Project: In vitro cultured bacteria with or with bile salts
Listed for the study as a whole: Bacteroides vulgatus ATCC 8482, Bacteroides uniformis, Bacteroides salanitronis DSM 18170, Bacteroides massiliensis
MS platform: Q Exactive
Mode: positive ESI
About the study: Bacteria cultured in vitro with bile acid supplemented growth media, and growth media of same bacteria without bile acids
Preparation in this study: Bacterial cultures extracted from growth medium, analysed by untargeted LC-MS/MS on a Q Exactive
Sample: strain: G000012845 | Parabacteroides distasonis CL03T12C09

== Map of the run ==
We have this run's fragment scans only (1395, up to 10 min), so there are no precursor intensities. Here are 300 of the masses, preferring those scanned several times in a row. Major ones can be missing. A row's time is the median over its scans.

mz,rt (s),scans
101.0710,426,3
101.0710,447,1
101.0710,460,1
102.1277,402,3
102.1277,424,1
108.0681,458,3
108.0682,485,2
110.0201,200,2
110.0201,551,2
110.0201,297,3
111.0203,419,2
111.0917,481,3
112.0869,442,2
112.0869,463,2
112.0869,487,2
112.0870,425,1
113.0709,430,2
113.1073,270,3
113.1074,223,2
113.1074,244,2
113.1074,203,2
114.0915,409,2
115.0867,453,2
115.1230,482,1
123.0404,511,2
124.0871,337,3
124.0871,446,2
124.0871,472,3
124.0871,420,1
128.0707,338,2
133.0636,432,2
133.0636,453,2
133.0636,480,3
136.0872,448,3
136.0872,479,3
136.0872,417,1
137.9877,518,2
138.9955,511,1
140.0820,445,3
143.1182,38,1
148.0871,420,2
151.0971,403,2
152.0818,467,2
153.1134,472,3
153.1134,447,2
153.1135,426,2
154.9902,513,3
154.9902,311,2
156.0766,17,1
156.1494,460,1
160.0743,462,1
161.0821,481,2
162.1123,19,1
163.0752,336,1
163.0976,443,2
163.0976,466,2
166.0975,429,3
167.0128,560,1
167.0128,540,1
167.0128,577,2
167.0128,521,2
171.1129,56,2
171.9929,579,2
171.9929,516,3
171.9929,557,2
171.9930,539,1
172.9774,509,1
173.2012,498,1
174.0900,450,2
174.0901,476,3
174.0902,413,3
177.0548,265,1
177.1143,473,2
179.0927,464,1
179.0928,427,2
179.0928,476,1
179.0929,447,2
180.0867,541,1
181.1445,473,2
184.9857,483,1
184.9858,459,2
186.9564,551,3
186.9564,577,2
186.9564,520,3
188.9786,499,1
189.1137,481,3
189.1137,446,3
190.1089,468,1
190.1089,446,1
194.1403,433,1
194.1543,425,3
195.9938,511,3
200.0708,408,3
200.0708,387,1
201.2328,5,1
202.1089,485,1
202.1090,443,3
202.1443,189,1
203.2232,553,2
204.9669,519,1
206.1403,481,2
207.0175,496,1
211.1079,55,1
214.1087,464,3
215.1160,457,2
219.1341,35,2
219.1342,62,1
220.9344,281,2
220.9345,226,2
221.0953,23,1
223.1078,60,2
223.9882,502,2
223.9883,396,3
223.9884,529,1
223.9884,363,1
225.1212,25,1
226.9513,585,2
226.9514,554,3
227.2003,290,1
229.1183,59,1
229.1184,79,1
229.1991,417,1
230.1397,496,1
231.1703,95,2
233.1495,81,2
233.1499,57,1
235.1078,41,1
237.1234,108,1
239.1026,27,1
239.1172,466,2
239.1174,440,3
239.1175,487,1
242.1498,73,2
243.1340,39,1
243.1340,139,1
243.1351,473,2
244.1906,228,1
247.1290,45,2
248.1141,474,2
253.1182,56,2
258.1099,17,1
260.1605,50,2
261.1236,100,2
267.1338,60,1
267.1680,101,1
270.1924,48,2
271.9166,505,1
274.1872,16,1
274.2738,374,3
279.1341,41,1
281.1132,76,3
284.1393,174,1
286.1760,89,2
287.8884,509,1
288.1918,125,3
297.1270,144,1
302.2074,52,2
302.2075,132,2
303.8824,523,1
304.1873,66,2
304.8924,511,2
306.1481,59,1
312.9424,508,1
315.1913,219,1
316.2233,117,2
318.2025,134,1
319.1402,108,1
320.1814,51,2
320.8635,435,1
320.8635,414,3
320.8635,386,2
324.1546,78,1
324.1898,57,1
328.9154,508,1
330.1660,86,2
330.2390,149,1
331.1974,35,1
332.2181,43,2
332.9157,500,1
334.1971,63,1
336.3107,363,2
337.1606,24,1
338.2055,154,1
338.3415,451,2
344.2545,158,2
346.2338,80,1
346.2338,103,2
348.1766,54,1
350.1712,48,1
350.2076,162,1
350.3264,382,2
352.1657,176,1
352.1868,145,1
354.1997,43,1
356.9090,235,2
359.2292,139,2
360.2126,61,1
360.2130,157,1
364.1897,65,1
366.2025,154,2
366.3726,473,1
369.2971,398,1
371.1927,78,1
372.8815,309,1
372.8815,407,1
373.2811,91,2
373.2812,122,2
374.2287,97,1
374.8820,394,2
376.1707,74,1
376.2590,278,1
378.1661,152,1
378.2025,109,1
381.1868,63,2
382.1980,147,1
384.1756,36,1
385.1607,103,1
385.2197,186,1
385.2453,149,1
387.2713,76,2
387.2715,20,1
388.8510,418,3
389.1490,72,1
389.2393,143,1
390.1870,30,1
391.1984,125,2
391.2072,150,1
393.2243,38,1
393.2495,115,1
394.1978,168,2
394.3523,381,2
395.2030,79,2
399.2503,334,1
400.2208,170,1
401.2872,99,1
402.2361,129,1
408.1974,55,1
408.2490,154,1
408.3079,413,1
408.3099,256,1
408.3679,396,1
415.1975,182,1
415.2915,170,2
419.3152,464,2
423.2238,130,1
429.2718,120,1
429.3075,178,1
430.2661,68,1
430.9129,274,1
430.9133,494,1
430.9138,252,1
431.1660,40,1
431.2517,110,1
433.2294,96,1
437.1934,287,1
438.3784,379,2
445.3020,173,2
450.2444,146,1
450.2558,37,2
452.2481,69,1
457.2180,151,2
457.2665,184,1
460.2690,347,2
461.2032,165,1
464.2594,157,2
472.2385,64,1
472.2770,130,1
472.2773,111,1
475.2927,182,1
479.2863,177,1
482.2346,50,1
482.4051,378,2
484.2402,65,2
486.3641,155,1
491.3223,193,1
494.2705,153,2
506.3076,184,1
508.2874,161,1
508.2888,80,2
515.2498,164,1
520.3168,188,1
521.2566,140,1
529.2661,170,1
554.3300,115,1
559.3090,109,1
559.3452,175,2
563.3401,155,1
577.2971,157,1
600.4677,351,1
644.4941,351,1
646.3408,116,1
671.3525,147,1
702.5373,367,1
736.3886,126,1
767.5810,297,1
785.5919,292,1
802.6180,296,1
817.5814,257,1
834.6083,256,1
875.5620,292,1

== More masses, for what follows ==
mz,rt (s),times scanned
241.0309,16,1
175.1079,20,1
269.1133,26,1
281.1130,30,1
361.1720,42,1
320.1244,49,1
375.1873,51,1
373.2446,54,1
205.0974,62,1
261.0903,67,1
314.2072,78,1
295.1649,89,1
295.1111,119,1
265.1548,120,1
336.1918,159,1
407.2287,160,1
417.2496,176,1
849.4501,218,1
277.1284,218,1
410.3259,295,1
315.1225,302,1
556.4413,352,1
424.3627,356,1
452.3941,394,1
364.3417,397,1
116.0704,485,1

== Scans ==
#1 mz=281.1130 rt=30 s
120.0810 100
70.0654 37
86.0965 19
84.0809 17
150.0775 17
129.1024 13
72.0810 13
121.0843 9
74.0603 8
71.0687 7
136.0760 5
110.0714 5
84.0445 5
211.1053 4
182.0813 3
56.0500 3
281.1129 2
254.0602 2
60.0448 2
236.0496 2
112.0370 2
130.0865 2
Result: Likely H-phe-asp-oh, NC(Cc1ccccc1)C(=O)NC(CC(=O)O)C(=O)O or a close isomer (C13H16N2O5, [M+H]+).
Peaks: 70.0654 = C4H8N+; 72.0810 = C4H10N+; 74.0603 = C3H8NO+; 84.0445 = C4H6NO+; 84.0809 = C5H10N+; 86.0965 = C5H12N+; 120.0810 = C8H10N+; 129.1024 = C6H13N2O+; 136.0760 = C8H10NO+; 281.1129 = C13H17N2O5+ (precursor)

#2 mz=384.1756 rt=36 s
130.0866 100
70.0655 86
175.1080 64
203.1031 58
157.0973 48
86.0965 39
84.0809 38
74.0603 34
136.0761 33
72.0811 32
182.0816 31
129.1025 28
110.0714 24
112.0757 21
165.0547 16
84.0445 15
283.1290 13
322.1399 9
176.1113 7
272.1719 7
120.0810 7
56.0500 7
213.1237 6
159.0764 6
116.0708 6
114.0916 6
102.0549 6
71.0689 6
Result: Likely Thr-Thr-Tyr, CC(O)C(N)C(=O)NC(C(=O)NC(Cc1ccc(O)cc1)C(=O)O)C(C)O or a close isomer (C17H25N3O7, [M+H]+).
Peaks: 56.0500 = C3H6N+; 70.0655 = C4H8N+; 72.0811 = C4H10N+; 74.0603 = C3H8NO+; 84.0445 = C4H6NO+; 84.0809 = C5H10N+; 86.0965 = C5H12N+; 102.0549 = C4H8NO2+; 110.0714 = C5H8N3+; 112.0757 = C6H10NO+; 114.0916 = C6H12NO+; 116.0708 = C5H10NO2+; 120.0810 = C8H10N+; 129.1025 = C6H13N2O+; 130.0866 = C6H12NO2+; 136.0761 = C8H10NO+; 157.0973 = C7H13N2O2+; 159.0764 = C6H11N2O3+; 165.0547 = C9H9O3+; 175.1080 = C7H15N2O3+; 182.0816 = C9H12NO3+; 203.1031 = C8H15N2O4+; 213.1237 = C10H17N2O3+; 283.1290 = C13H19N2O5+; 322.1399 = C15H20N3O5+

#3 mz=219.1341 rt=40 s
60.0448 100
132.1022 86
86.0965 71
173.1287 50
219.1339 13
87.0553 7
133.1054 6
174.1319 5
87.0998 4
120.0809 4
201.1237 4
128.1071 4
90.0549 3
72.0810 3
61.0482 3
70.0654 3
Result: C9H18N2O4, seen as [M+H]+. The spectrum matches Serylleucine, CC(C)CC(NC(=O)C(N)CO)C(=O)O (MSI level 2). No standard was run, so an isomer is possible.
Peaks: 60.0448 = C2H6NO+; 70.0654 = C4H8N+; 72.0810 = C4H10N+; 86.0965 = C5H12N+; 87.0553 = C3H7N2O+; 90.0549 = C3H8NO2+; 128.1071 = C7H14NO+; 132.1022 = C6H14NO2+; 173.1287 = C8H17N2O2+; 201.1237 = C9H17N2O3+; 219.1339 = C9H19N2O4+ (precursor)

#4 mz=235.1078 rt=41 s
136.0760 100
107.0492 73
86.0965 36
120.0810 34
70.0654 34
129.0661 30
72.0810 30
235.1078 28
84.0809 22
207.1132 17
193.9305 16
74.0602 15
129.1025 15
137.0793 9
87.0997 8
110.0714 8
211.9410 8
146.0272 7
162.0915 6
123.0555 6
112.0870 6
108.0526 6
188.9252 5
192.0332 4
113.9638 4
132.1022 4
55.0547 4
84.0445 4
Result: Tentatively cyclo(L-Tyr-Ala), CC1NC(=O)C(Cc2ccc(O)cc2)NC1=O or a related isomer (C12H14N2O3, [M+H]+).
Peaks: 70.0654 = C4H8N+; 72.0810 = C4H10N+; 74.0602 = C3H8NO+; 84.0809 = C5H10N+; 107.0492 = C7H7O+; 120.0810 = C8H10N+; 123.0555 = C6H7N2O+; 129.0661 = C5H9N2O2+; 136.0760 = C8H10NO+; 162.0915 = C10H12NO+; 207.1132 = C11H15N2O2+; 235.1078 = C12H15N2O3+ (precursor)

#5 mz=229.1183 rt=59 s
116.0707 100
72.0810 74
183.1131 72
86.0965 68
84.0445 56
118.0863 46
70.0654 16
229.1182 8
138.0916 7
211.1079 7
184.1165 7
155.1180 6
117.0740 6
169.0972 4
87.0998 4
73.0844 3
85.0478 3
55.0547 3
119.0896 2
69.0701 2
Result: Pyroglutamylvaline, C10H16N2O4, [M+H]+, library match (level 2). SMILES O=C1CCC(C(=O)NC(C(=O)O)C(C)C)N1.
Peaks: 55.0547 = C4H7+; 69.0701 = C5H9+; 70.0654 = C4H8N+ pyrrolinium (proline/pyrrolidine immonium); 72.0810 = C4H10N+ valine immonium; 84.0445 = C4H6NO+ (*C1CCC(=O)N1); 86.0965 = C5H12N+; 116.0707 = C5H10NO2+; 118.0863 = C5H12NO2+; 138.0916 = C8H12NO+; 155.1180 = C8H15N2O+; 183.1131 = C9H15N2O2+; 211.1079 = C10H15N2O3+; 229.1182 = C10H17N2O4+ (precursor)

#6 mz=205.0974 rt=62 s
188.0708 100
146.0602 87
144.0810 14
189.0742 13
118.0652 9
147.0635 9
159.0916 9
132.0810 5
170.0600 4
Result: [M+H]+, C11H12N2O2, NC(Cc1c[nH]c2ccccc12)C(=O)O, Tryptophan [level 2] Ambiguous: O=C(O)CNCc1c[nH]c2ccccc12 fits too.
Peaks: 118.0652 = C8H8N+; 132.0810 = C9H10N+; 144.0810 = C10H10N+; 146.0602 = C9H8NO+; 159.0916 = C10H11N2+; 170.0600 = C11H8NO+; 188.0708 = C11H10NO2+

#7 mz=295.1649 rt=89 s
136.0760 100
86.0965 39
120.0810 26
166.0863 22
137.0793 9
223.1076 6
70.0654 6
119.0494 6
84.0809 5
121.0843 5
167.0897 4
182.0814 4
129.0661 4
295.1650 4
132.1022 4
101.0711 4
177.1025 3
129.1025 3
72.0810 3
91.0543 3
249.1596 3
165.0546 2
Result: H-Tyr-Leu-OH, C15H22N2O4, [M+H]+, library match (level 2). SMILES CC(C)CC(NC(=O)C(N)Cc1ccc(O)cc1)C(=O)O Isomers are not excluded.
Peaks: 70.0654 = C4H8N+; 72.0810 = C4H10N+; 84.0809 = C5H10N+; 86.0965 = C5H12N+; 91.0543 = C7H7+; 119.0494 = C8H7O+; 120.0810 = C8H10N+; 129.1025 = C6H13N2O+; 132.1022 = C6H14NO2+; 136.0760 = C8H10NO+; 166.0863 = C9H12NO2+; 177.1025 = C10H13N2O+; 249.1596 = C14H21N2O2+; 295.1650 = C15H23N2O4+ (precursor)

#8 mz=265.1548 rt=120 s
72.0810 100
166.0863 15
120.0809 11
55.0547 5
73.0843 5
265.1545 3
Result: Neutral formula C14H20N2O3 ([M+H]+); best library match Valylphenylalanine, SMILES C(C)(C)C(N)C(=O)NC(Cc1ccccc1)C(=O)O.
Peaks: 55.0547 = C4H7+; 72.0810 = C4H10N+ valine immonium; 120.0809 = C8H10N+ phenylalanine immonium; 166.0863 = C9H12NO2+ (*NC(Cc1ccccc1)C(=O)O); 265.1545 = C14H21N2O3+ (precursor)

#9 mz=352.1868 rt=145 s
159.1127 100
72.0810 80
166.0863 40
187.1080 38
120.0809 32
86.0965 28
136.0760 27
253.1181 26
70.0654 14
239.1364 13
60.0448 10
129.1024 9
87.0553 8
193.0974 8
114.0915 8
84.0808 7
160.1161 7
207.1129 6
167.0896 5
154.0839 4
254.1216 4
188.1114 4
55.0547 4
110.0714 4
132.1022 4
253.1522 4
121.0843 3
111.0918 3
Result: Tentatively Val-Ser-Phe, CC(C)C(N)C(=O)NC(CO)C(=O)NC(Cc1ccccc1)C(=O)O or a related isomer (C17H25N3O5, [M+H]+). Likely class: Polypeptides.
Peaks: 60.0448 = C2H6NO+; 70.0654 = C4H8N+; 72.0810 = C4H10N+; 84.0808 = C5H10N+; 86.0965 = C5H12N+; 87.0553 = C3H7N2O+; 114.0915 = C6H12NO+; 120.0809 = C8H10N+; 129.1024 = C6H13N2O+; 136.0760 = C8H10NO+; 159.1127 = C7H15N2O2+; 166.0863 = C9H12NO2+; 187.1080 = C8H15N2O3+; 193.0974 = C10H13N2O2+; 207.1129 = C11H15N2O2+; 253.1181 = C12H17N2O4+

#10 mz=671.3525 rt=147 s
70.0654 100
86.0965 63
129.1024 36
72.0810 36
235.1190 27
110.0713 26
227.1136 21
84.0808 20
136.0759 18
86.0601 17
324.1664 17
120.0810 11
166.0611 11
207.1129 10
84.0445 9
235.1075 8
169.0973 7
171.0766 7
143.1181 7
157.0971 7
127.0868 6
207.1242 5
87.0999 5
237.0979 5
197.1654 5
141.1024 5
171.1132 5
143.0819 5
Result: Tentatively Tyr-Ala-Leu-Pro-His-Ala, CC(C)CC(NC(=O)C(C)NC(=O)C(N)Cc1ccc(O)cc1)C(=O)N1CCCC1C(=O)NC(Cc1cnc[nH]1)C(=O)NC(C)C(=O)O or a related isomer (C32H46N8O8, [M+H]+).
Peaks: 70.0654 = C4H8N+; 72.0810 = C4H10N+; 84.0445 = C4H6NO+; 84.0808 = C5H10N+; 86.0601 = C4H8NO+; 86.0965 = C5H12N+; 110.0713 = C5H8N3+; 120.0810 = C8H10N+; 127.0868 = C6H11N2O+; 129.1024 = C6H13N2O+; 136.0759 = C8H10NO+; 141.1024 = C7H13N2O+; 143.0819 = C6H11N2O2+; 143.1181 = C7H15N2O+; 157.0971 = C7H13N2O2+; 166.0611 = C7H8N3O2+; 169.0973 = C8H13N2O2+; 171.0766 = C7H11N2O3+; 171.1132 = C8H15N2O2+; 197.1654 = C11H21N2O+; 207.1129 = C11H15N2O2+; 207.1242 = C10H15N4O+; 235.1075 = C12H15N2O3+; 235.1190 = C11H15N4O2+
Possible structures for C32H46N8O8 [M+H]+ (probability): Tyr-Ala-Leu-Pro-His-Ala, CC(C)CC(NC(=O)C(C)NC(=O)C(N)Cc1ccc(O)cc1)C(=O)N1CCCC1C(=O)NC(Cc1cnc[nH]1)C(=O)NC(C)C(=O)O 0.24; other 0.76

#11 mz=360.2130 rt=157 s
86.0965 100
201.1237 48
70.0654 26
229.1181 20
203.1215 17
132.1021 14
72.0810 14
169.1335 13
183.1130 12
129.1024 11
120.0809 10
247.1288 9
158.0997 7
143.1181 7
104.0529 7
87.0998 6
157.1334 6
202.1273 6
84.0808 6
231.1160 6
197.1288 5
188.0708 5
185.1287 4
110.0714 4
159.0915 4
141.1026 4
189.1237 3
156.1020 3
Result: Tentatively Leu-Asp-Ile, CCC(C)C(NC(=O)C(CC(=O)O)NC(=O)C(N)CC(C)C)C(=O)O or a related isomer (C16H29N3O6, [M+H]+).
Peaks: 70.0654 = C4H8N+; 72.0810 = C4H10N+; 84.0808 = C5H10N+; 86.0965 = C5H12N+; 110.0714 = C5H8N3+; 120.0809 = C8H10N+; 129.1024 = C6H13N2O+; 132.1021 = C6H14NO2+; 143.1181 = C7H15N2O+; 157.1334 = C8H17N2O+; 159.0915 = C10H11N2+; 169.1335 = C9H17N2O+; 183.1130 = C9H15N2O2+; 185.1287 = C9H17N2O2+; 188.0708 = C11H10NO2+; 197.1288 = C10H17N2O2+; 201.1237 = C9H17N2O3+; 229.1181 = C10H17N2O4+; 247.1288 = C10H19N2O5+

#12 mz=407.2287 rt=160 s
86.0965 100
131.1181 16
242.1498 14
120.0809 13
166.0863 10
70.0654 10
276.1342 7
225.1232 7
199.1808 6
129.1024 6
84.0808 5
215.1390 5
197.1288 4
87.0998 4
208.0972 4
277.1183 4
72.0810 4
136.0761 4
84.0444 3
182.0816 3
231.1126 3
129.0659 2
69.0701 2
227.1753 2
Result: Tentatively Leu-Gln-Phe, CC(C)CC(N)C(=O)NC(CCC(N)=O)C(=O)NC(Cc1ccccc1)C(=O)O or a related isomer (C20H30N4O5, [M+H]+).
Peaks: 70.0654 = C4H8N+; 84.0808 = C5H10N+; 86.0965 = C5H12N+; 120.0809 = C8H10N+; 129.1024 = C6H13N2O+; 131.1181 = C6H15N2O+; 166.0863 = C9H12NO2+; 197.1288 = C10H17N2O2+; 199.1808 = C11H23N2O+; 215.1390 = C10H19N2O3+; 225.1232 = C11H17N2O3+; 242.1498 = C11H20N3O3+; 276.1342 = C14H18N3O3+

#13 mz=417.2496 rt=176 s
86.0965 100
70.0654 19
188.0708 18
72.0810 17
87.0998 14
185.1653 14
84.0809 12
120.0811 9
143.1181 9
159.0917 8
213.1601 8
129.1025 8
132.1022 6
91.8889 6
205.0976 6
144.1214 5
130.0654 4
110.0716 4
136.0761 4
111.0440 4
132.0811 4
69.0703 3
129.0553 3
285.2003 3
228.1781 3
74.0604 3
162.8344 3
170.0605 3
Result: Tentatively CCC(C)C(N)C(=O)NC(C(=O)NC(Cc1c[nH]c2ccccc12)C(=O)O)C(C)C or a related isomer (C22H32N4O4, [M+H]+).
Peaks: 70.0654 = C4H8N+; 72.0810 = C4H10N+; 84.0809 = C5H10N+; 86.0965 = C5H12N+; 110.0716 = C5H8N3+; 120.0811 = C8H10N+; 129.1025 = C6H13N2O+; 130.0654 = C9H8N+; 132.1022 = C6H14NO2+; 143.1181 = C7H15N2O+; 159.0917 = C10H11N2+; 185.1653 = C10H21N2O+; 188.0708 = C11H10NO2+; 205.0976 = C11H13N2O2+; 213.1601 = C11H21N2O2+
Possible structures for C22H32N4O4 [M+H]+ (probability): CCC(C)C(N)C(=O)NC(C(=O)NC(Cc1c[nH]c2ccccc12)C(=O)O)C(C)C 0.15; CCC(C)C(NC(=O)C(N)C(C)C)C(=O)NC(Cc1c[nH]c2ccccc12)C(=O)O 0.08; CC(C)CC(N)C(=O)NC(C(=O)NC(Cc1c[nH]c2ccccc12)C(=O)O)C(C)C 0.08; other 0.69

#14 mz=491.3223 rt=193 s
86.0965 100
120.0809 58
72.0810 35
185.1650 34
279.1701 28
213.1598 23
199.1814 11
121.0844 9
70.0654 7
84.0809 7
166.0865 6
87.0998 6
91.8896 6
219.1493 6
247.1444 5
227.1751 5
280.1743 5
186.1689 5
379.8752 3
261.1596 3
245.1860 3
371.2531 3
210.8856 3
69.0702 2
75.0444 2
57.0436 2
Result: Tentatively CC(C)CC(N)C(=O)NC(CC(C)C)C(=O)NC(C(=O)NC(Cc1ccccc1)C(=O)O)C(C)C or a related isomer (C26H42N4O5, [M+H]+).
Peaks: 70.0654 = C4H8N+; 72.0810 = C4H10N+; 84.0809 = C5H10N+; 86.0965 = C5H12N+; 120.0809 = C8H10N+; 166.0865 = C9H12NO2+; 185.1650 = C10H21N2O+; 199.1814 = C11H23N2O+; 213.1598 = C11H21N2O2+; 219.1493 = C13H19N2O+; 227.1751 = C12H23N2O2+; 247.1444 = C14H19N2O2+; 279.1701 = C15H23N2O3+

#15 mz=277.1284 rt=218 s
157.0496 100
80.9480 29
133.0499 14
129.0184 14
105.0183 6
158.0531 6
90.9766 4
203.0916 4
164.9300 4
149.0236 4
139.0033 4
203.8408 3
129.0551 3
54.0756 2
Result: Likely Triethyl citrate, CCOC(=O)CC(O)(CC(=O)OCC)C(=O)OCC (C12H20O7, [M+H]+). Likely class: Carboxylic acids and derivatives.
Peaks: 105.0183 = C3H5O4+; 129.0184 = C5H5O4+; 133.0499 = C5H9O4+; 157.0496 = C7H9O4+; 203.0916 = C9H15O5+
Possible structures for C12H20O7 [M+H]+ (probability): Triethyl citrate, CCOC(=O)CC(O)(CC(=O)OCC)C(=O)OCC 0.85; other 0.15

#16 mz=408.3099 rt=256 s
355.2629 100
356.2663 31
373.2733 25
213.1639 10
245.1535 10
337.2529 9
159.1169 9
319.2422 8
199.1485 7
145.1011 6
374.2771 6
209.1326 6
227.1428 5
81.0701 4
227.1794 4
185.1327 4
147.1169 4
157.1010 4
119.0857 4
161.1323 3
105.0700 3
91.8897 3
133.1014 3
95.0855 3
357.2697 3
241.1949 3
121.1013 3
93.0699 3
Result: Tentatively 7alpha-hydroxy-3-oxo-5beta-cholan-24-oate, CC(CCC(=O)O)C1CCC2C3C(O)CC4CC(=O)CCC4(C)C3CCC12C or a related isomer (C24H38O4, [M+NH4]+).
Peaks: 81.0701 = C6H9+; 145.1011 = C11H13+; 147.1169 = C11H15+; 159.1169 = C12H15+; 185.1327 = C14H17+; 199.1485 = C15H19+; 209.1326 = C16H17+; 213.1639 = C16H21+; 319.2422 = C24H31+; 337.2529 = C24H33O+; 355.2629 = C24H35O2+; 373.2733 = C24H37O3+

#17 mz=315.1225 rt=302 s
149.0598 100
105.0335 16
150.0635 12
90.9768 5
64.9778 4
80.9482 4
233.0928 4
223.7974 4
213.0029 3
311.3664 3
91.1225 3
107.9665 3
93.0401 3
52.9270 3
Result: Likely Diethylene glycol dibenzoate, O=C(OCCOCCOC(=O)c1ccccc1)c1ccccc1 (C18H18O5, [M+H]+). A better scan would help confirm this.
Peaks: 105.0335 = C7H5O+ benzoyl; 149.0598 = C9H9O2+ (*CCOC(=O)c1ccccc1)
Possible structures for C18H18O5 [M+H]+ (probability): Diethylene glycol dibenzoate, O=C(OCCOCCOC(=O)c1ccccc1)c1ccccc1 0.78; other 0.22

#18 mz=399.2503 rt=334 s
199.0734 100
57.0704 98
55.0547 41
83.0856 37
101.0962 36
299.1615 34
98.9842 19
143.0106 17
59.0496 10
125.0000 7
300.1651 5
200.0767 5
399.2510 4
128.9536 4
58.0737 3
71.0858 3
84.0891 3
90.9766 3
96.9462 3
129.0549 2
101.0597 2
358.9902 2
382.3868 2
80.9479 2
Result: Best structure, with high confidence: Tri(butoxyethyl)phosphate, CCCCOCCOP(=O)(OCCOCCCC)OCCOCCCC (C18H39O7P, [M+H]+).
Peaks: 55.0547 = C4H7+; 57.0704 = C4H9+ (*CCCC); 59.0496 = C3H7O+; 83.0856 = C6H11+; 98.9842 = H4O4P+; 101.0962 = C6H13O+ (*CCOCCCC); 125.0000 = C2H6O4P+; 143.0106 = C2H8O5P+; 199.0734 = C6H16O5P+; 299.1615 = C12H28O6P+ (*OP(=O)(OCCOCCCC)OCCOCCCC); 399.2510 = C18H40O7P+ (precursor)
Possible structures for C18H39O7P [M+H]+ (probability): Tri(butoxyethyl)phosphate, CCCCOCCOP(=O)(OCCOCCCC)OCCOCCCC 0.96; other 0.04

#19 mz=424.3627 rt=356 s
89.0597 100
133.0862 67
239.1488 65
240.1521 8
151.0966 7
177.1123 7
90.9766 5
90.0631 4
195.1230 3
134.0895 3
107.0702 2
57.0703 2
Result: Likely Laureth-5, CCCCCCCCCCCCOCCOCCOCCOCCOCCO or a close isomer (C22H46O6, [M+NH4]+). Likely class: Organooxygen compounds.
Peaks: 151.0966 = C6H15O4+; 239.1488 = C10H23O6+
Possible structures for C22H46O6 [M+NH4]+ (probability): Laureth-5, CCCCCCCCCCCCOCCOCCOCCOCCOCCO 0.49; CCCCCCCCCCC(C)OCCOCCOCCOCCOCCO 0.17; CCCCCCCCCC(CC)OCCOCCOCCOCCOCCO 0.09; CCCCCCCC(CCCC)OCCOCCOCCOCCOCCO 0.04; other 0.21

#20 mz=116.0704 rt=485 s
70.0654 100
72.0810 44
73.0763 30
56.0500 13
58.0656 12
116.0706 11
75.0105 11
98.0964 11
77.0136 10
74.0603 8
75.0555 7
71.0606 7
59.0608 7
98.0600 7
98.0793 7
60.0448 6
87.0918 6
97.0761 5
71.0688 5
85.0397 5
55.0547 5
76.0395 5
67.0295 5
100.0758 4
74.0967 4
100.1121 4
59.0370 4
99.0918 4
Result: Likely Proline, O=C(O)C1CCCN1 (C5H9NO2, [M+H]+).
Peaks: 55.0547 = C4H7+; 56.0500 = C3H6N+; 58.0656 = C3H8N+; 60.0448 = C2H6NO+; 70.0654 = C4H8N+ pyrrolinium (proline/pyrrolidine immonium); 72.0810 = C4H10N+; 74.0603 = C3H8NO+; 76.0395 = C2H6NO2+; 98.0600 = C5H8NO+; 116.0706 = C5H10NO2+ (precursor)
Possible structures for C5H9NO2 [M+H]+ (probability): Proline, O=C(O)C1CCCN1 0.70; 2-(prop-1-enylamino)acetic acid, CC=CNCC(=O)O 0.05; other 0.25

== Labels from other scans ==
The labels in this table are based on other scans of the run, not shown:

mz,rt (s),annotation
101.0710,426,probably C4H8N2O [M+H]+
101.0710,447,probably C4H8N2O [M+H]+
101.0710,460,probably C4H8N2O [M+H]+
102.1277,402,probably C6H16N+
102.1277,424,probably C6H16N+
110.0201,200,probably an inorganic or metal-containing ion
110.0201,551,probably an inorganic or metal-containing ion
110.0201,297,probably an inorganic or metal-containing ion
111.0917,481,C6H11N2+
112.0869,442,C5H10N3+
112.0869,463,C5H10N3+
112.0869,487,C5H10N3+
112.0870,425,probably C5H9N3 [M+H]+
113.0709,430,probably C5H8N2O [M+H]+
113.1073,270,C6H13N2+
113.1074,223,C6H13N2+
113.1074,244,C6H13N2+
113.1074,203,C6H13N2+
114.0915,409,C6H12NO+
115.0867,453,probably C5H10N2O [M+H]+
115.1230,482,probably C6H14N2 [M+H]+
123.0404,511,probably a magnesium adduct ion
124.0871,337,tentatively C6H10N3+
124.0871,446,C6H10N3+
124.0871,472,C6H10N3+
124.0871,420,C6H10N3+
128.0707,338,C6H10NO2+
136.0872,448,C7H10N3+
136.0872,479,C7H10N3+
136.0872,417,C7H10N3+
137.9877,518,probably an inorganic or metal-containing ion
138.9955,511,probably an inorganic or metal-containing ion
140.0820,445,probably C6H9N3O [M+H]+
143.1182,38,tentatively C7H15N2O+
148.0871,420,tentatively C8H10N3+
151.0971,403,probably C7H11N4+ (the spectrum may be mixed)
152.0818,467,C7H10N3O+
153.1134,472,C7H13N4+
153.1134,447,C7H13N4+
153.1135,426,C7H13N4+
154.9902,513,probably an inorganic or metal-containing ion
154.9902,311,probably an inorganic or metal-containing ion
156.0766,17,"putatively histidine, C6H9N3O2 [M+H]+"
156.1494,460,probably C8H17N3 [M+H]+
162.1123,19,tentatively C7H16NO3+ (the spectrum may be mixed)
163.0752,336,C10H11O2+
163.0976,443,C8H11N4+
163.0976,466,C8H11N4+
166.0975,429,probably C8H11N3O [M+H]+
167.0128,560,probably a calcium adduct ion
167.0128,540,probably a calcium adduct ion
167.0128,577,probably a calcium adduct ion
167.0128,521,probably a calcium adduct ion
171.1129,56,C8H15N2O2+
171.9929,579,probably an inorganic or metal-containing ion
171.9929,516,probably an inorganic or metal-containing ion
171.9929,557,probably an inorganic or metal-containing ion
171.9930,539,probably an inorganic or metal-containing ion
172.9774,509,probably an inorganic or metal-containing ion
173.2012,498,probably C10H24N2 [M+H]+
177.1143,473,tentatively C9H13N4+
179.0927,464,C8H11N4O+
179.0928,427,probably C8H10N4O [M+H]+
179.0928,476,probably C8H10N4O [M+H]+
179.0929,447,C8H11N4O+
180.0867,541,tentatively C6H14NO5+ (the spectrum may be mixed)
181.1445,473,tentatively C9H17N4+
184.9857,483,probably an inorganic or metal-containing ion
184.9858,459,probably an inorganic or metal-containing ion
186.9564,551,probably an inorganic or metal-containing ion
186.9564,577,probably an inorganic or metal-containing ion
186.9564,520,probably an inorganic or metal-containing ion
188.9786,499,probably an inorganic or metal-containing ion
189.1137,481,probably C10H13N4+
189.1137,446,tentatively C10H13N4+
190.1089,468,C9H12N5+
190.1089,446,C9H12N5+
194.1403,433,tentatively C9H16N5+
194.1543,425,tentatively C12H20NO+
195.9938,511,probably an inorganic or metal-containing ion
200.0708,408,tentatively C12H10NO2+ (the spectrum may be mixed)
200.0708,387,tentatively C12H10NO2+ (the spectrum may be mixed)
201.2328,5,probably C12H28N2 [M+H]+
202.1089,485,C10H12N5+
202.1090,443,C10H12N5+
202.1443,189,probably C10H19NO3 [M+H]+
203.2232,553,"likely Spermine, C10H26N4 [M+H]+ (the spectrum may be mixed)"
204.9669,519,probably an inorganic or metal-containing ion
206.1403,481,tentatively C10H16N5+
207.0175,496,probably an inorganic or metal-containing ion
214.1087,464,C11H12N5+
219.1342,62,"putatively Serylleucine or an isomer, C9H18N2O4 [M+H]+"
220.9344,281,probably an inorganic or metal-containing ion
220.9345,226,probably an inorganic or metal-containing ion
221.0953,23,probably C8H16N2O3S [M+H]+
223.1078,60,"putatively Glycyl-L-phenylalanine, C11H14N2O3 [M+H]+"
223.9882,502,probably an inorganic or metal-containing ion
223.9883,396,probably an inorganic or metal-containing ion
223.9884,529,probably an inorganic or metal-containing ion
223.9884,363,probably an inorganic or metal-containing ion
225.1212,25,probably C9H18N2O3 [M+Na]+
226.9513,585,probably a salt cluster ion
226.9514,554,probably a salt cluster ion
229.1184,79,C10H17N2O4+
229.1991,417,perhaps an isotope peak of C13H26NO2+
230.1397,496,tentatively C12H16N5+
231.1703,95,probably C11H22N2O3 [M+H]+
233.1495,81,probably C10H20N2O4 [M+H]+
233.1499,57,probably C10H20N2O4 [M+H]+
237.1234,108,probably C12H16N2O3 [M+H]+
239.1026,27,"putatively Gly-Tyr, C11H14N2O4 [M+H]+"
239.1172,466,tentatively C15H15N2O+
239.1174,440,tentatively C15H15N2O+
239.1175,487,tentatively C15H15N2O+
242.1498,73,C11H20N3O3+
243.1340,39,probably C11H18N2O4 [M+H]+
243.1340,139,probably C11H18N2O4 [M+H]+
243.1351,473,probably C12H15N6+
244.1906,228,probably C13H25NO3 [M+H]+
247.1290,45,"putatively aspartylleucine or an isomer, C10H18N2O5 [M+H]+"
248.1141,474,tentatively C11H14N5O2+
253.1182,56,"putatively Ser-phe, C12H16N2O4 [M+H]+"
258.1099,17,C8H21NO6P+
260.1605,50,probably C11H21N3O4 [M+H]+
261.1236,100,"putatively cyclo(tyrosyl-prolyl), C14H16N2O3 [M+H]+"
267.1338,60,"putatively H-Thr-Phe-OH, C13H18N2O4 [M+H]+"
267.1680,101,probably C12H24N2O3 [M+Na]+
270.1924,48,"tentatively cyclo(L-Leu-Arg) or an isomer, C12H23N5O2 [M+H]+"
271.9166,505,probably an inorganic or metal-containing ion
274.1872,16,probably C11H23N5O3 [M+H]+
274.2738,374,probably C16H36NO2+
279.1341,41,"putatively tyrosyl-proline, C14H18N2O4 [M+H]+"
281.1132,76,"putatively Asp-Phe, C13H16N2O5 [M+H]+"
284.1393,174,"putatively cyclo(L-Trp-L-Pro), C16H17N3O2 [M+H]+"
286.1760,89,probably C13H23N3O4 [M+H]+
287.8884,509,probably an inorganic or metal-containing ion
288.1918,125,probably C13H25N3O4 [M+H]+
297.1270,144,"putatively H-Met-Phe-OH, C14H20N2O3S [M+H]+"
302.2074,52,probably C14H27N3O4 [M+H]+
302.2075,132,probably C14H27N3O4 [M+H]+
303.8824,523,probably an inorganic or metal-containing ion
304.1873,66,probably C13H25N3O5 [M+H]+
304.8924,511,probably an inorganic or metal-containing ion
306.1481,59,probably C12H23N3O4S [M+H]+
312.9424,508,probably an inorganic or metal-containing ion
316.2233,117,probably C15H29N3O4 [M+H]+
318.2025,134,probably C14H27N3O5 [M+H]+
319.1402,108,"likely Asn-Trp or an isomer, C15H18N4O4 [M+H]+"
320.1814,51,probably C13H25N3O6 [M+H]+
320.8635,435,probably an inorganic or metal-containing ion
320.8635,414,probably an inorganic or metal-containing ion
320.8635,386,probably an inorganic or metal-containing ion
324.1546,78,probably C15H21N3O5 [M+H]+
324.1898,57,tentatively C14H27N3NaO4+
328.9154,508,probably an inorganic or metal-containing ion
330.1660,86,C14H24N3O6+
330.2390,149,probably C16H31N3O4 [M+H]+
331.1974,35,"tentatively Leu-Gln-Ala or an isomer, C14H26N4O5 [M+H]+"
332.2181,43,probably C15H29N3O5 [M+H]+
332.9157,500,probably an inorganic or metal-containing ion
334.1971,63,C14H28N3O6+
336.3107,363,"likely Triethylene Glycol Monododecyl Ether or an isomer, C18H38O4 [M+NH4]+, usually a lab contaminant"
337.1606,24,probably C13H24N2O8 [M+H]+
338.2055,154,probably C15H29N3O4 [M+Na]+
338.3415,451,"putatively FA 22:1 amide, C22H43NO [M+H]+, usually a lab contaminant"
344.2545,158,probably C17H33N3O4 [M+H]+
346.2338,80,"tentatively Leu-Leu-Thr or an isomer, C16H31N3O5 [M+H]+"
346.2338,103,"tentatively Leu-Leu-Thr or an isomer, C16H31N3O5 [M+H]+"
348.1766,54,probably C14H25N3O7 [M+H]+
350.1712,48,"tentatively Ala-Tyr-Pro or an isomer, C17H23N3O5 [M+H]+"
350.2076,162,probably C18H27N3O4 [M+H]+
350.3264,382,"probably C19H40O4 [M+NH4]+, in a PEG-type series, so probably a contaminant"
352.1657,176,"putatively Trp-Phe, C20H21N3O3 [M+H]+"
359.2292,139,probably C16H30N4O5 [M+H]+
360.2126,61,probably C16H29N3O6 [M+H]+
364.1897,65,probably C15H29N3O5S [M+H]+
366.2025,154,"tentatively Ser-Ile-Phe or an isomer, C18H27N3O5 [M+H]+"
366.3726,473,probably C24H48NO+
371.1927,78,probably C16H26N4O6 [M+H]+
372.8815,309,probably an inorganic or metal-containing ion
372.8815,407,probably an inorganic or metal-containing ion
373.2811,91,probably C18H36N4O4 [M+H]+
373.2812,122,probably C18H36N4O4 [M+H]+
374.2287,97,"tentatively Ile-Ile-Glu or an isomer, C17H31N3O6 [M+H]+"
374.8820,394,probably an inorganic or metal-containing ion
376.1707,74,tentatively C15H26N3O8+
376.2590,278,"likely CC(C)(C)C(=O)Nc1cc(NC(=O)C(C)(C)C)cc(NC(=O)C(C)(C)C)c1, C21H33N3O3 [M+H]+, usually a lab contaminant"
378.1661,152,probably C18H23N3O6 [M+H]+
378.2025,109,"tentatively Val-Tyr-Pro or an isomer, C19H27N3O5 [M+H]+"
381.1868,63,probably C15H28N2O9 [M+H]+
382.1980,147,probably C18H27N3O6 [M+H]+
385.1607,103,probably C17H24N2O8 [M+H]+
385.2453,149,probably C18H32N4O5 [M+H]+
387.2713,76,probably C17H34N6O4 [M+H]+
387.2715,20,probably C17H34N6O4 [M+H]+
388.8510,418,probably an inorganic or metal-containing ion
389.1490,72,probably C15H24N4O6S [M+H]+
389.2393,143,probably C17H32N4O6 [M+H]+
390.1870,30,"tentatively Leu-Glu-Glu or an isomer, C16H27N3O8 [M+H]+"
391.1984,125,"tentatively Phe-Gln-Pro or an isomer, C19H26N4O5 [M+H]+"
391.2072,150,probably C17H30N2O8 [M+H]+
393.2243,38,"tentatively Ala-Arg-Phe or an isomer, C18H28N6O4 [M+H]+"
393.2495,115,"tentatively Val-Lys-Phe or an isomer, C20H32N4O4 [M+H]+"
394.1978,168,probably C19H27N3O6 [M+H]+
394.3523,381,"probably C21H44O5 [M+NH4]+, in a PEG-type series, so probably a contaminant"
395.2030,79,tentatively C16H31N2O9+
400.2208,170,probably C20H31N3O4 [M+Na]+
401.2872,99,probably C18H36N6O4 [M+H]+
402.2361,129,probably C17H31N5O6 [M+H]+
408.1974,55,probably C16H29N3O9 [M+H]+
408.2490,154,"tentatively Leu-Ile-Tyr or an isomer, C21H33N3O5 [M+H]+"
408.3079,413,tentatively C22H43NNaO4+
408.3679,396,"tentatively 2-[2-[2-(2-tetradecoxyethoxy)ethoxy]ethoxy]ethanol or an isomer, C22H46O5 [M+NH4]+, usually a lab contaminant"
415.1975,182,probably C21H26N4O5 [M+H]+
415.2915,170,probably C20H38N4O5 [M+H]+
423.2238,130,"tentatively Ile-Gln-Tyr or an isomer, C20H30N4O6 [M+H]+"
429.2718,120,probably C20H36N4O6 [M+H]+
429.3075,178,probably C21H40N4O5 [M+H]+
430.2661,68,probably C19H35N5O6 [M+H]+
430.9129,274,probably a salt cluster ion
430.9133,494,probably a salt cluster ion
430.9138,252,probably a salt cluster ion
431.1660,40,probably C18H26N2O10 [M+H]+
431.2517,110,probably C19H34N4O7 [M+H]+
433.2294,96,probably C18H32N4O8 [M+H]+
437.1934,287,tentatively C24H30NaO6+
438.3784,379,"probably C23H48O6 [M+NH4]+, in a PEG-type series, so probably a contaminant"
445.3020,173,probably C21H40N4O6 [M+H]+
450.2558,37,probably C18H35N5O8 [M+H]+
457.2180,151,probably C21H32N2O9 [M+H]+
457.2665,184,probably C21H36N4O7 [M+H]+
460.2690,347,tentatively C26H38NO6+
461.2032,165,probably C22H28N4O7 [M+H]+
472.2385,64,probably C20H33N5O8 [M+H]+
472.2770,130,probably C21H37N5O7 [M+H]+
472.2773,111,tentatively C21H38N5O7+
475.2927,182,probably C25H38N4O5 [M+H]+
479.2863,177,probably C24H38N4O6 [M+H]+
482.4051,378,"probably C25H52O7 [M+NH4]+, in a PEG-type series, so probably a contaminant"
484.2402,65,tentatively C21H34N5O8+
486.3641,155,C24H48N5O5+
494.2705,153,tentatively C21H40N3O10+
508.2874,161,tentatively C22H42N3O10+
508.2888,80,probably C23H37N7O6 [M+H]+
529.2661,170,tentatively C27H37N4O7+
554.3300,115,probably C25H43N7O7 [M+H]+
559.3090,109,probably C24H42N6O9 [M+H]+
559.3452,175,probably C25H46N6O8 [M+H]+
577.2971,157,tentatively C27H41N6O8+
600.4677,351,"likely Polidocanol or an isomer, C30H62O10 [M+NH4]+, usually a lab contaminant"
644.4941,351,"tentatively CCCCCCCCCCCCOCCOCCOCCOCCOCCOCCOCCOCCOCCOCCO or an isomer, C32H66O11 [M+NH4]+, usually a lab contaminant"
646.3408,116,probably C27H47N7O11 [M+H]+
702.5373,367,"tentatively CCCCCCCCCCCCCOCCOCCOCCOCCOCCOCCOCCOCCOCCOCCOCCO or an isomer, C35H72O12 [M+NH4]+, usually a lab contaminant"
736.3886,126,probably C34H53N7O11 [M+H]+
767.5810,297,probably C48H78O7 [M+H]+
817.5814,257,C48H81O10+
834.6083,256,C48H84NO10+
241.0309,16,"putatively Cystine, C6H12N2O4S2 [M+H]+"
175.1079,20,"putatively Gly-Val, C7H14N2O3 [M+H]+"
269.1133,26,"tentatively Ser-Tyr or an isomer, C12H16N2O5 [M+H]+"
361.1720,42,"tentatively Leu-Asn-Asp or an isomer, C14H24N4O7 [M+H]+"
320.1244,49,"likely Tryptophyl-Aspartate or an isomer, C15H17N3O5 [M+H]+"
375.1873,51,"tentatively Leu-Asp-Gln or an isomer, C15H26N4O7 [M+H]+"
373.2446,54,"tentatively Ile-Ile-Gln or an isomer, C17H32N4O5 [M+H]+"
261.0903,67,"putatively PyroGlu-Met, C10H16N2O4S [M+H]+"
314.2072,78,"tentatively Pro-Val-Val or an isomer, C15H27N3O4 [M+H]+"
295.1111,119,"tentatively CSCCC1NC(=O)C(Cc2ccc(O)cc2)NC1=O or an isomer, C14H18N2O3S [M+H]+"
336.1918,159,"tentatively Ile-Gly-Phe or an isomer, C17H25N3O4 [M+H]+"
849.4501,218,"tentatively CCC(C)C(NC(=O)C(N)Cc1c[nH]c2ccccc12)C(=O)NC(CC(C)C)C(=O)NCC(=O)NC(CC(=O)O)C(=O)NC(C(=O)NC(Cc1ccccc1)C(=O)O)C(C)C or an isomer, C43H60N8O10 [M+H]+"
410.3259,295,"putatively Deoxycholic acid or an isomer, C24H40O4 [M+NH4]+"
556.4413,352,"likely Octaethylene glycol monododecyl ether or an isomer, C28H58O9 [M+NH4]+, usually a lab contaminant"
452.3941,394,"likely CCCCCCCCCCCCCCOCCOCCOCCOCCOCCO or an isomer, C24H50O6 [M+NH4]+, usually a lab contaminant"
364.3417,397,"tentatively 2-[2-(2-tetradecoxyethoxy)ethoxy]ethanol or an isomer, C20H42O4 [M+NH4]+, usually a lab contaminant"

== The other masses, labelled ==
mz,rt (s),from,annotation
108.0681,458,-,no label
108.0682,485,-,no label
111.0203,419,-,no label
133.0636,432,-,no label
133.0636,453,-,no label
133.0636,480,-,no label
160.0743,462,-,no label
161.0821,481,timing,probably [M+H-H2O]+ of the molecule that gives 179.0928 (C8H10N4O)
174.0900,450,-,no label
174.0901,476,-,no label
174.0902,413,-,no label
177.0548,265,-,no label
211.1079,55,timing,probably [M+H-H2O]+ of the molecule that gives 229.1183 (putatively Pyroglutamylvaline)
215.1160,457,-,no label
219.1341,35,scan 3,"putatively Serylleucine or an isomer, C9H18N2O4 [M+H]+"
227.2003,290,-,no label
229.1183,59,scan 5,"putatively Pyroglutamylvaline, C10H16N2O4 [M+H]+"
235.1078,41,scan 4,"tentatively cyclo(L-Tyr-Ala) or an isomer, C12H14N2O3 [M+H]+"
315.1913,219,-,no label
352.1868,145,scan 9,"tentatively Val-Ser-Phe or an isomer, C17H25N3O5 [M+H]+"
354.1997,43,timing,probably [M+Na]+ of the molecule that gives 332.2181 (C15H29N3O5)
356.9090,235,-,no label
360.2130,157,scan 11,"tentatively Leu-Asp-Ile or an isomer, C16H29N3O6 [M+H]+"
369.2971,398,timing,"probably [M+Na]+ of the molecule that gives 364.3417 (tentatively 2-[2-(2-tetradecoxyethoxy)ethoxy]ethanol or an isomer), usually a lab contaminant"
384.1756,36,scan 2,"likely Thr-Thr-Tyr or an isomer, C17H25N3O7 [M+H]+"
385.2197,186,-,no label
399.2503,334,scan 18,"Tri(butoxyethyl)phosphate, C18H39O7P [M+H]+, usually a lab contaminant"
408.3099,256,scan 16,"tentatively 7alpha-hydroxy-3-oxo-5beta-cholan-24-oate or an isomer, C24H38O4 [M+NH4]+"
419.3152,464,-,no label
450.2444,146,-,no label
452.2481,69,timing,probably [M+Na]+ of the molecule that gives 430.2661 (C19H35N5O6)
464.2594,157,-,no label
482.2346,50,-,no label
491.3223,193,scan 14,"tentatively CC(C)CC(N)C(=O)NC(CC(C)C)C(=O)NC(C(=O)NC(Cc1ccccc1)C(=O)O)C(C)C or an isomer, C26H42N4O5 [M+H]+"
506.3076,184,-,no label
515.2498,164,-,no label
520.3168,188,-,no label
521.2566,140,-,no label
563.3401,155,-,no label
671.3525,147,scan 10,"tentatively Tyr-Ala-Leu-Pro-His-Ala or an isomer, C32H46N8O8 [M+H]+"
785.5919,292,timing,probably [2M+H]+ of the molecule that gives 410.3259 (putatively Deoxycholic acid or an isomer)
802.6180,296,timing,probably [2M+NH4]+ of the molecule that gives 410.3259 (putatively Deoxycholic acid or an isomer)
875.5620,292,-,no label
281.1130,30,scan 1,"likely H-phe-asp-oh or an isomer, C13H16N2O5 [M+H]+"
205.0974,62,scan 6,"putatively Tryptophan or an isomer, C11H12N2O2 [M+H]+"
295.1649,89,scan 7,"putatively H-Tyr-Leu-OH or an isomer, C15H22N2O4 [M+H]+"
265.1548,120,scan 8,"putatively Valylphenylalanine, C14H20N2O3 [M+H]+"
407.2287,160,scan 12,"tentatively Leu-Gln-Phe or an isomer, C20H30N4O5 [M+H]+"
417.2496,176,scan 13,"tentatively CCC(C)C(N)C(=O)NC(C(=O)NC(Cc1c[nH]c2ccccc12)C(=O)O)C(C)C or an isomer, C22H32N4O4 [M+H]+"
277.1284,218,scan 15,"likely Triethyl citrate, C12H20O7 [M+H]+, usually a lab contaminant"
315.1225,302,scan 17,"likely Diethylene glycol dibenzoate, C18H18O5 [M+H]+, usually a lab contaminant"
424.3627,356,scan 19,"likely Laureth-5 or an isomer, C22H46O6 [M+NH4]+, usually a lab contaminant"
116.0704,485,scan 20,"likely Proline, C5H9NO2 [M+H]+"

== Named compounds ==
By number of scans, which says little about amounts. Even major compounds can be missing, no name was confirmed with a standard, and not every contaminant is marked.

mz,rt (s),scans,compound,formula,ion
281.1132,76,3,putatively Asp-Phe,C13H16N2O5,[M+H]+
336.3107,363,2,"likely Triethylene Glycol Monododecyl Ether or an isomer, usually a lab contaminant",C18H38O4,[M+NH4]+
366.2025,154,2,tentatively Ser-Ile-Phe or an isomer,C18H27N3O5,[M+H]+
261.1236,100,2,putatively cyclo(tyrosyl-prolyl),C14H16N2O3,[M+H]+
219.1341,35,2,putatively Serylleucine or an isomer,C9H18N2O4,[M+H]+
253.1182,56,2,putatively Ser-phe,C12H16N2O4,[M+H]+
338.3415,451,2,"putatively FA 22:1 amide, usually a lab contaminant",C22H43NO,[M+H]+
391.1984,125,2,tentatively Phe-Gln-Pro or an isomer,C19H26N4O5,[M+H]+
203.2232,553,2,likely Spermine (the spectrum may be mixed),C10H26N4,[M+H]+
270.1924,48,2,tentatively cyclo(L-Leu-Arg) or an isomer,C12H23N5O2,[M+H]+
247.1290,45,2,putatively aspartylleucine or an isomer,C10H18N2O5,[M+H]+
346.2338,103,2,tentatively Leu-Leu-Thr or an isomer,C16H31N3O5,[M+H]+
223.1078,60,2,putatively Glycyl-L-phenylalanine,C11H14N2O3,[M+H]+
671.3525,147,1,tentatively Tyr-Ala-Leu-Pro-His-Ala or an isomer,C32H46N8O8,[M+H]+
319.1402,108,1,likely Asn-Trp or an isomer,C15H18N4O4,[M+H]+
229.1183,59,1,putatively Pyroglutamylvaline,C10H16N2O4,[M+H]+
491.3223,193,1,tentatively CC(C)CC(N)C(=O)NC(CC(C)C)C(=O)NC(C(=O)NC(Cc1ccccc1)C(=O)O)C(C)C or an isomer,C26H42N4O5,[M+H]+
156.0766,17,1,putatively histidine,C6H9N3O2,[M+H]+
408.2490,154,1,tentatively Leu-Ile-Tyr or an isomer,C21H33N3O5,[M+H]+
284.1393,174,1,putatively cyclo(L-Trp-L-Pro),C16H17N3O2,[M+H]+
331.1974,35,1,tentatively Leu-Gln-Ala or an isomer,C14H26N4O5,[M+H]+
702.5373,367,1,"tentatively CCCCCCCCCCCCCOCCOCCOCCOCCOCCOCCOCCOCCOCCOCCOCCO or an isomer, usually a lab contaminant",C35H72O12,[M+NH4]+
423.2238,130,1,tentatively Ile-Gln-Tyr or an isomer,C20H30N4O6,[M+H]+
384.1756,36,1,likely Thr-Thr-Tyr or an isomer,C17H25N3O7,[M+H]+
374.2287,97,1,tentatively Ile-Ile-Glu or an isomer,C17H31N3O6,[M+H]+
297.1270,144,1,putatively H-Met-Phe-OH,C14H20N2O3S,[M+H]+
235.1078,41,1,tentatively cyclo(L-Tyr-Ala) or an isomer,C12H14N2O3,[M+H]+
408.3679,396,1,"tentatively 2-[2-[2-(2-tetradecoxyethoxy)ethoxy]ethoxy]ethanol or an isomer, usually a lab contaminant",C22H46O5,[M+NH4]+
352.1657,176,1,putatively Trp-Phe,C20H21N3O3,[M+H]+
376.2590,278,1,"likely CC(C)(C)C(=O)Nc1cc(NC(=O)C(C)(C)C)cc(NC(=O)C(C)(C)C)c1, usually a lab contaminant",C21H33N3O3,[M+H]+
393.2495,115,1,tentatively Val-Lys-Phe or an isomer,C20H32N4O4,[M+H]+
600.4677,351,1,"likely Polidocanol or an isomer, usually a lab contaminant",C30H62O10,[M+NH4]+
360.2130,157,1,tentatively Leu-Asp-Ile or an isomer,C16H29N3O6,[M+H]+
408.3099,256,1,tentatively 7alpha-hydroxy-3-oxo-5beta-cholan-24-oate or an isomer,C24H38O4,[M+NH4]+
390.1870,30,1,tentatively Leu-Glu-Glu or an isomer,C16H27N3O8,[M+H]+
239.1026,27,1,putatively Gly-Tyr,C11H14N2O4,[M+H]+
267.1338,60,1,putatively H-Thr-Phe-OH,C13H18N2O4,[M+H]+
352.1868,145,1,tentatively Val-Ser-Phe or an isomer,C17H25N3O5,[M+H]+
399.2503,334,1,"Tri(butoxyethyl)phosphate, usually a lab contaminant",C18H39O7P,[M+H]+
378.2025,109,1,tentatively Val-Tyr-Pro or an isomer,C19H27N3O5,[M+H]+
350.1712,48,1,tentatively Ala-Tyr-Pro or an isomer,C17H23N3O5,[M+H]+
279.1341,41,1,putatively tyrosyl-proline,C14H18N2O4,[M+H]+
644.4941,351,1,"tentatively CCCCCCCCCCCCOCCOCCOCCOCCOCCOCCOCCOCCOCCOCCO or an isomer, usually a lab contaminant",C32H66O11,[M+NH4]+
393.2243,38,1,tentatively Ala-Arg-Phe or an isomer,C18H28N6O4,[M+H]+
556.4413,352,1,"likely Octaethylene glycol monododecyl ether or an isomer, usually a lab contaminant",C28H58O9,[M+NH4]+
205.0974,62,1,putatively Tryptophan or an isomer,C11H12N2O2,[M+H]+
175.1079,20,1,putatively Gly-Val,C7H14N2O3,[M+H]+
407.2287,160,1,tentatively Leu-Gln-Phe or an isomer,C20H30N4O5,[M+H]+
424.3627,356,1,"likely Laureth-5 or an isomer, usually a lab contaminant",C22H46O6,[M+NH4]+
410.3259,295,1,putatively Deoxycholic acid or an isomer,C24H40O4,[M+NH4]+
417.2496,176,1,tentatively CCC(C)C(N)C(=O)NC(C(=O)NC(Cc1c[nH]c2ccccc12)C(=O)O)C(C)C or an isomer,C22H32N4O4,[M+H]+
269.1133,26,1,tentatively Ser-Tyr or an isomer,C12H16N2O5,[M+H]+
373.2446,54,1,tentatively Ile-Ile-Gln or an isomer,C17H32N4O5,[M+H]+
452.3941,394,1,"likely CCCCCCCCCCCCCCOCCOCCOCCOCCOCCO or an isomer, usually a lab contaminant",C24H50O6,[M+NH4]+
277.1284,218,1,"likely Triethyl citrate, usually a lab contaminant",C12H20O7,[M+H]+
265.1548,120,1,putatively Valylphenylalanine,C14H20N2O3,[M+H]+
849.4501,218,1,tentatively CCC(C)C(NC(=O)C(N)Cc1c[nH]c2ccccc12)C(=O)NC(CC(C)C)C(=O)NCC(=O)NC(CC(=O)O)C(=O)NC(C(=O)NC(Cc1ccccc1)C(=O)O)C(C)C or an isomer,C43H60N8O10,[M+H]+
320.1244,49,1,likely Tryptophyl-Aspartate or an isomer,C15H17N3O5,[M+H]+
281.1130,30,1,likely H-phe-asp-oh or an isomer,C13H16N2O5,[M+H]+
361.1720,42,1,tentatively Leu-Asn-Asp or an isomer,C14H24N4O7,[M+H]+
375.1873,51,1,tentatively Leu-Asp-Gln or an isomer,C15H26N4O7,[M+H]+
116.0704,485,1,likely Proline,C5H9NO2,[M+H]+
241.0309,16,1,putatively Cystine,C6H12N2O4S2,[M+H]+
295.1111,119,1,tentatively CSCCC1NC(=O)C(Cc2ccc(O)cc2)NC1=O or an isomer,C14H18N2O3S,[M+H]+
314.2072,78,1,tentatively Pro-Val-Val or an isomer,C15H27N3O4,[M+H]+
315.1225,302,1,"likely Diethylene glycol dibenzoate, usually a lab contaminant",C18H18O5,[M+H]+
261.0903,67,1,putatively PyroGlu-Met,C10H16N2O4S,[M+H]+
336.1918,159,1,tentatively Ile-Gly-Phe or an isomer,C17H25N3O4,[M+H]+
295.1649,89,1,putatively H-Tyr-Leu-OH or an isomer,C15H22N2O4,[M+H]+
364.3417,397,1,"tentatively 2-[2-(2-tetradecoxyethoxy)ethoxy]ethanol or an isomer, usually a lab contaminant",C20H42O4,[M+NH4]+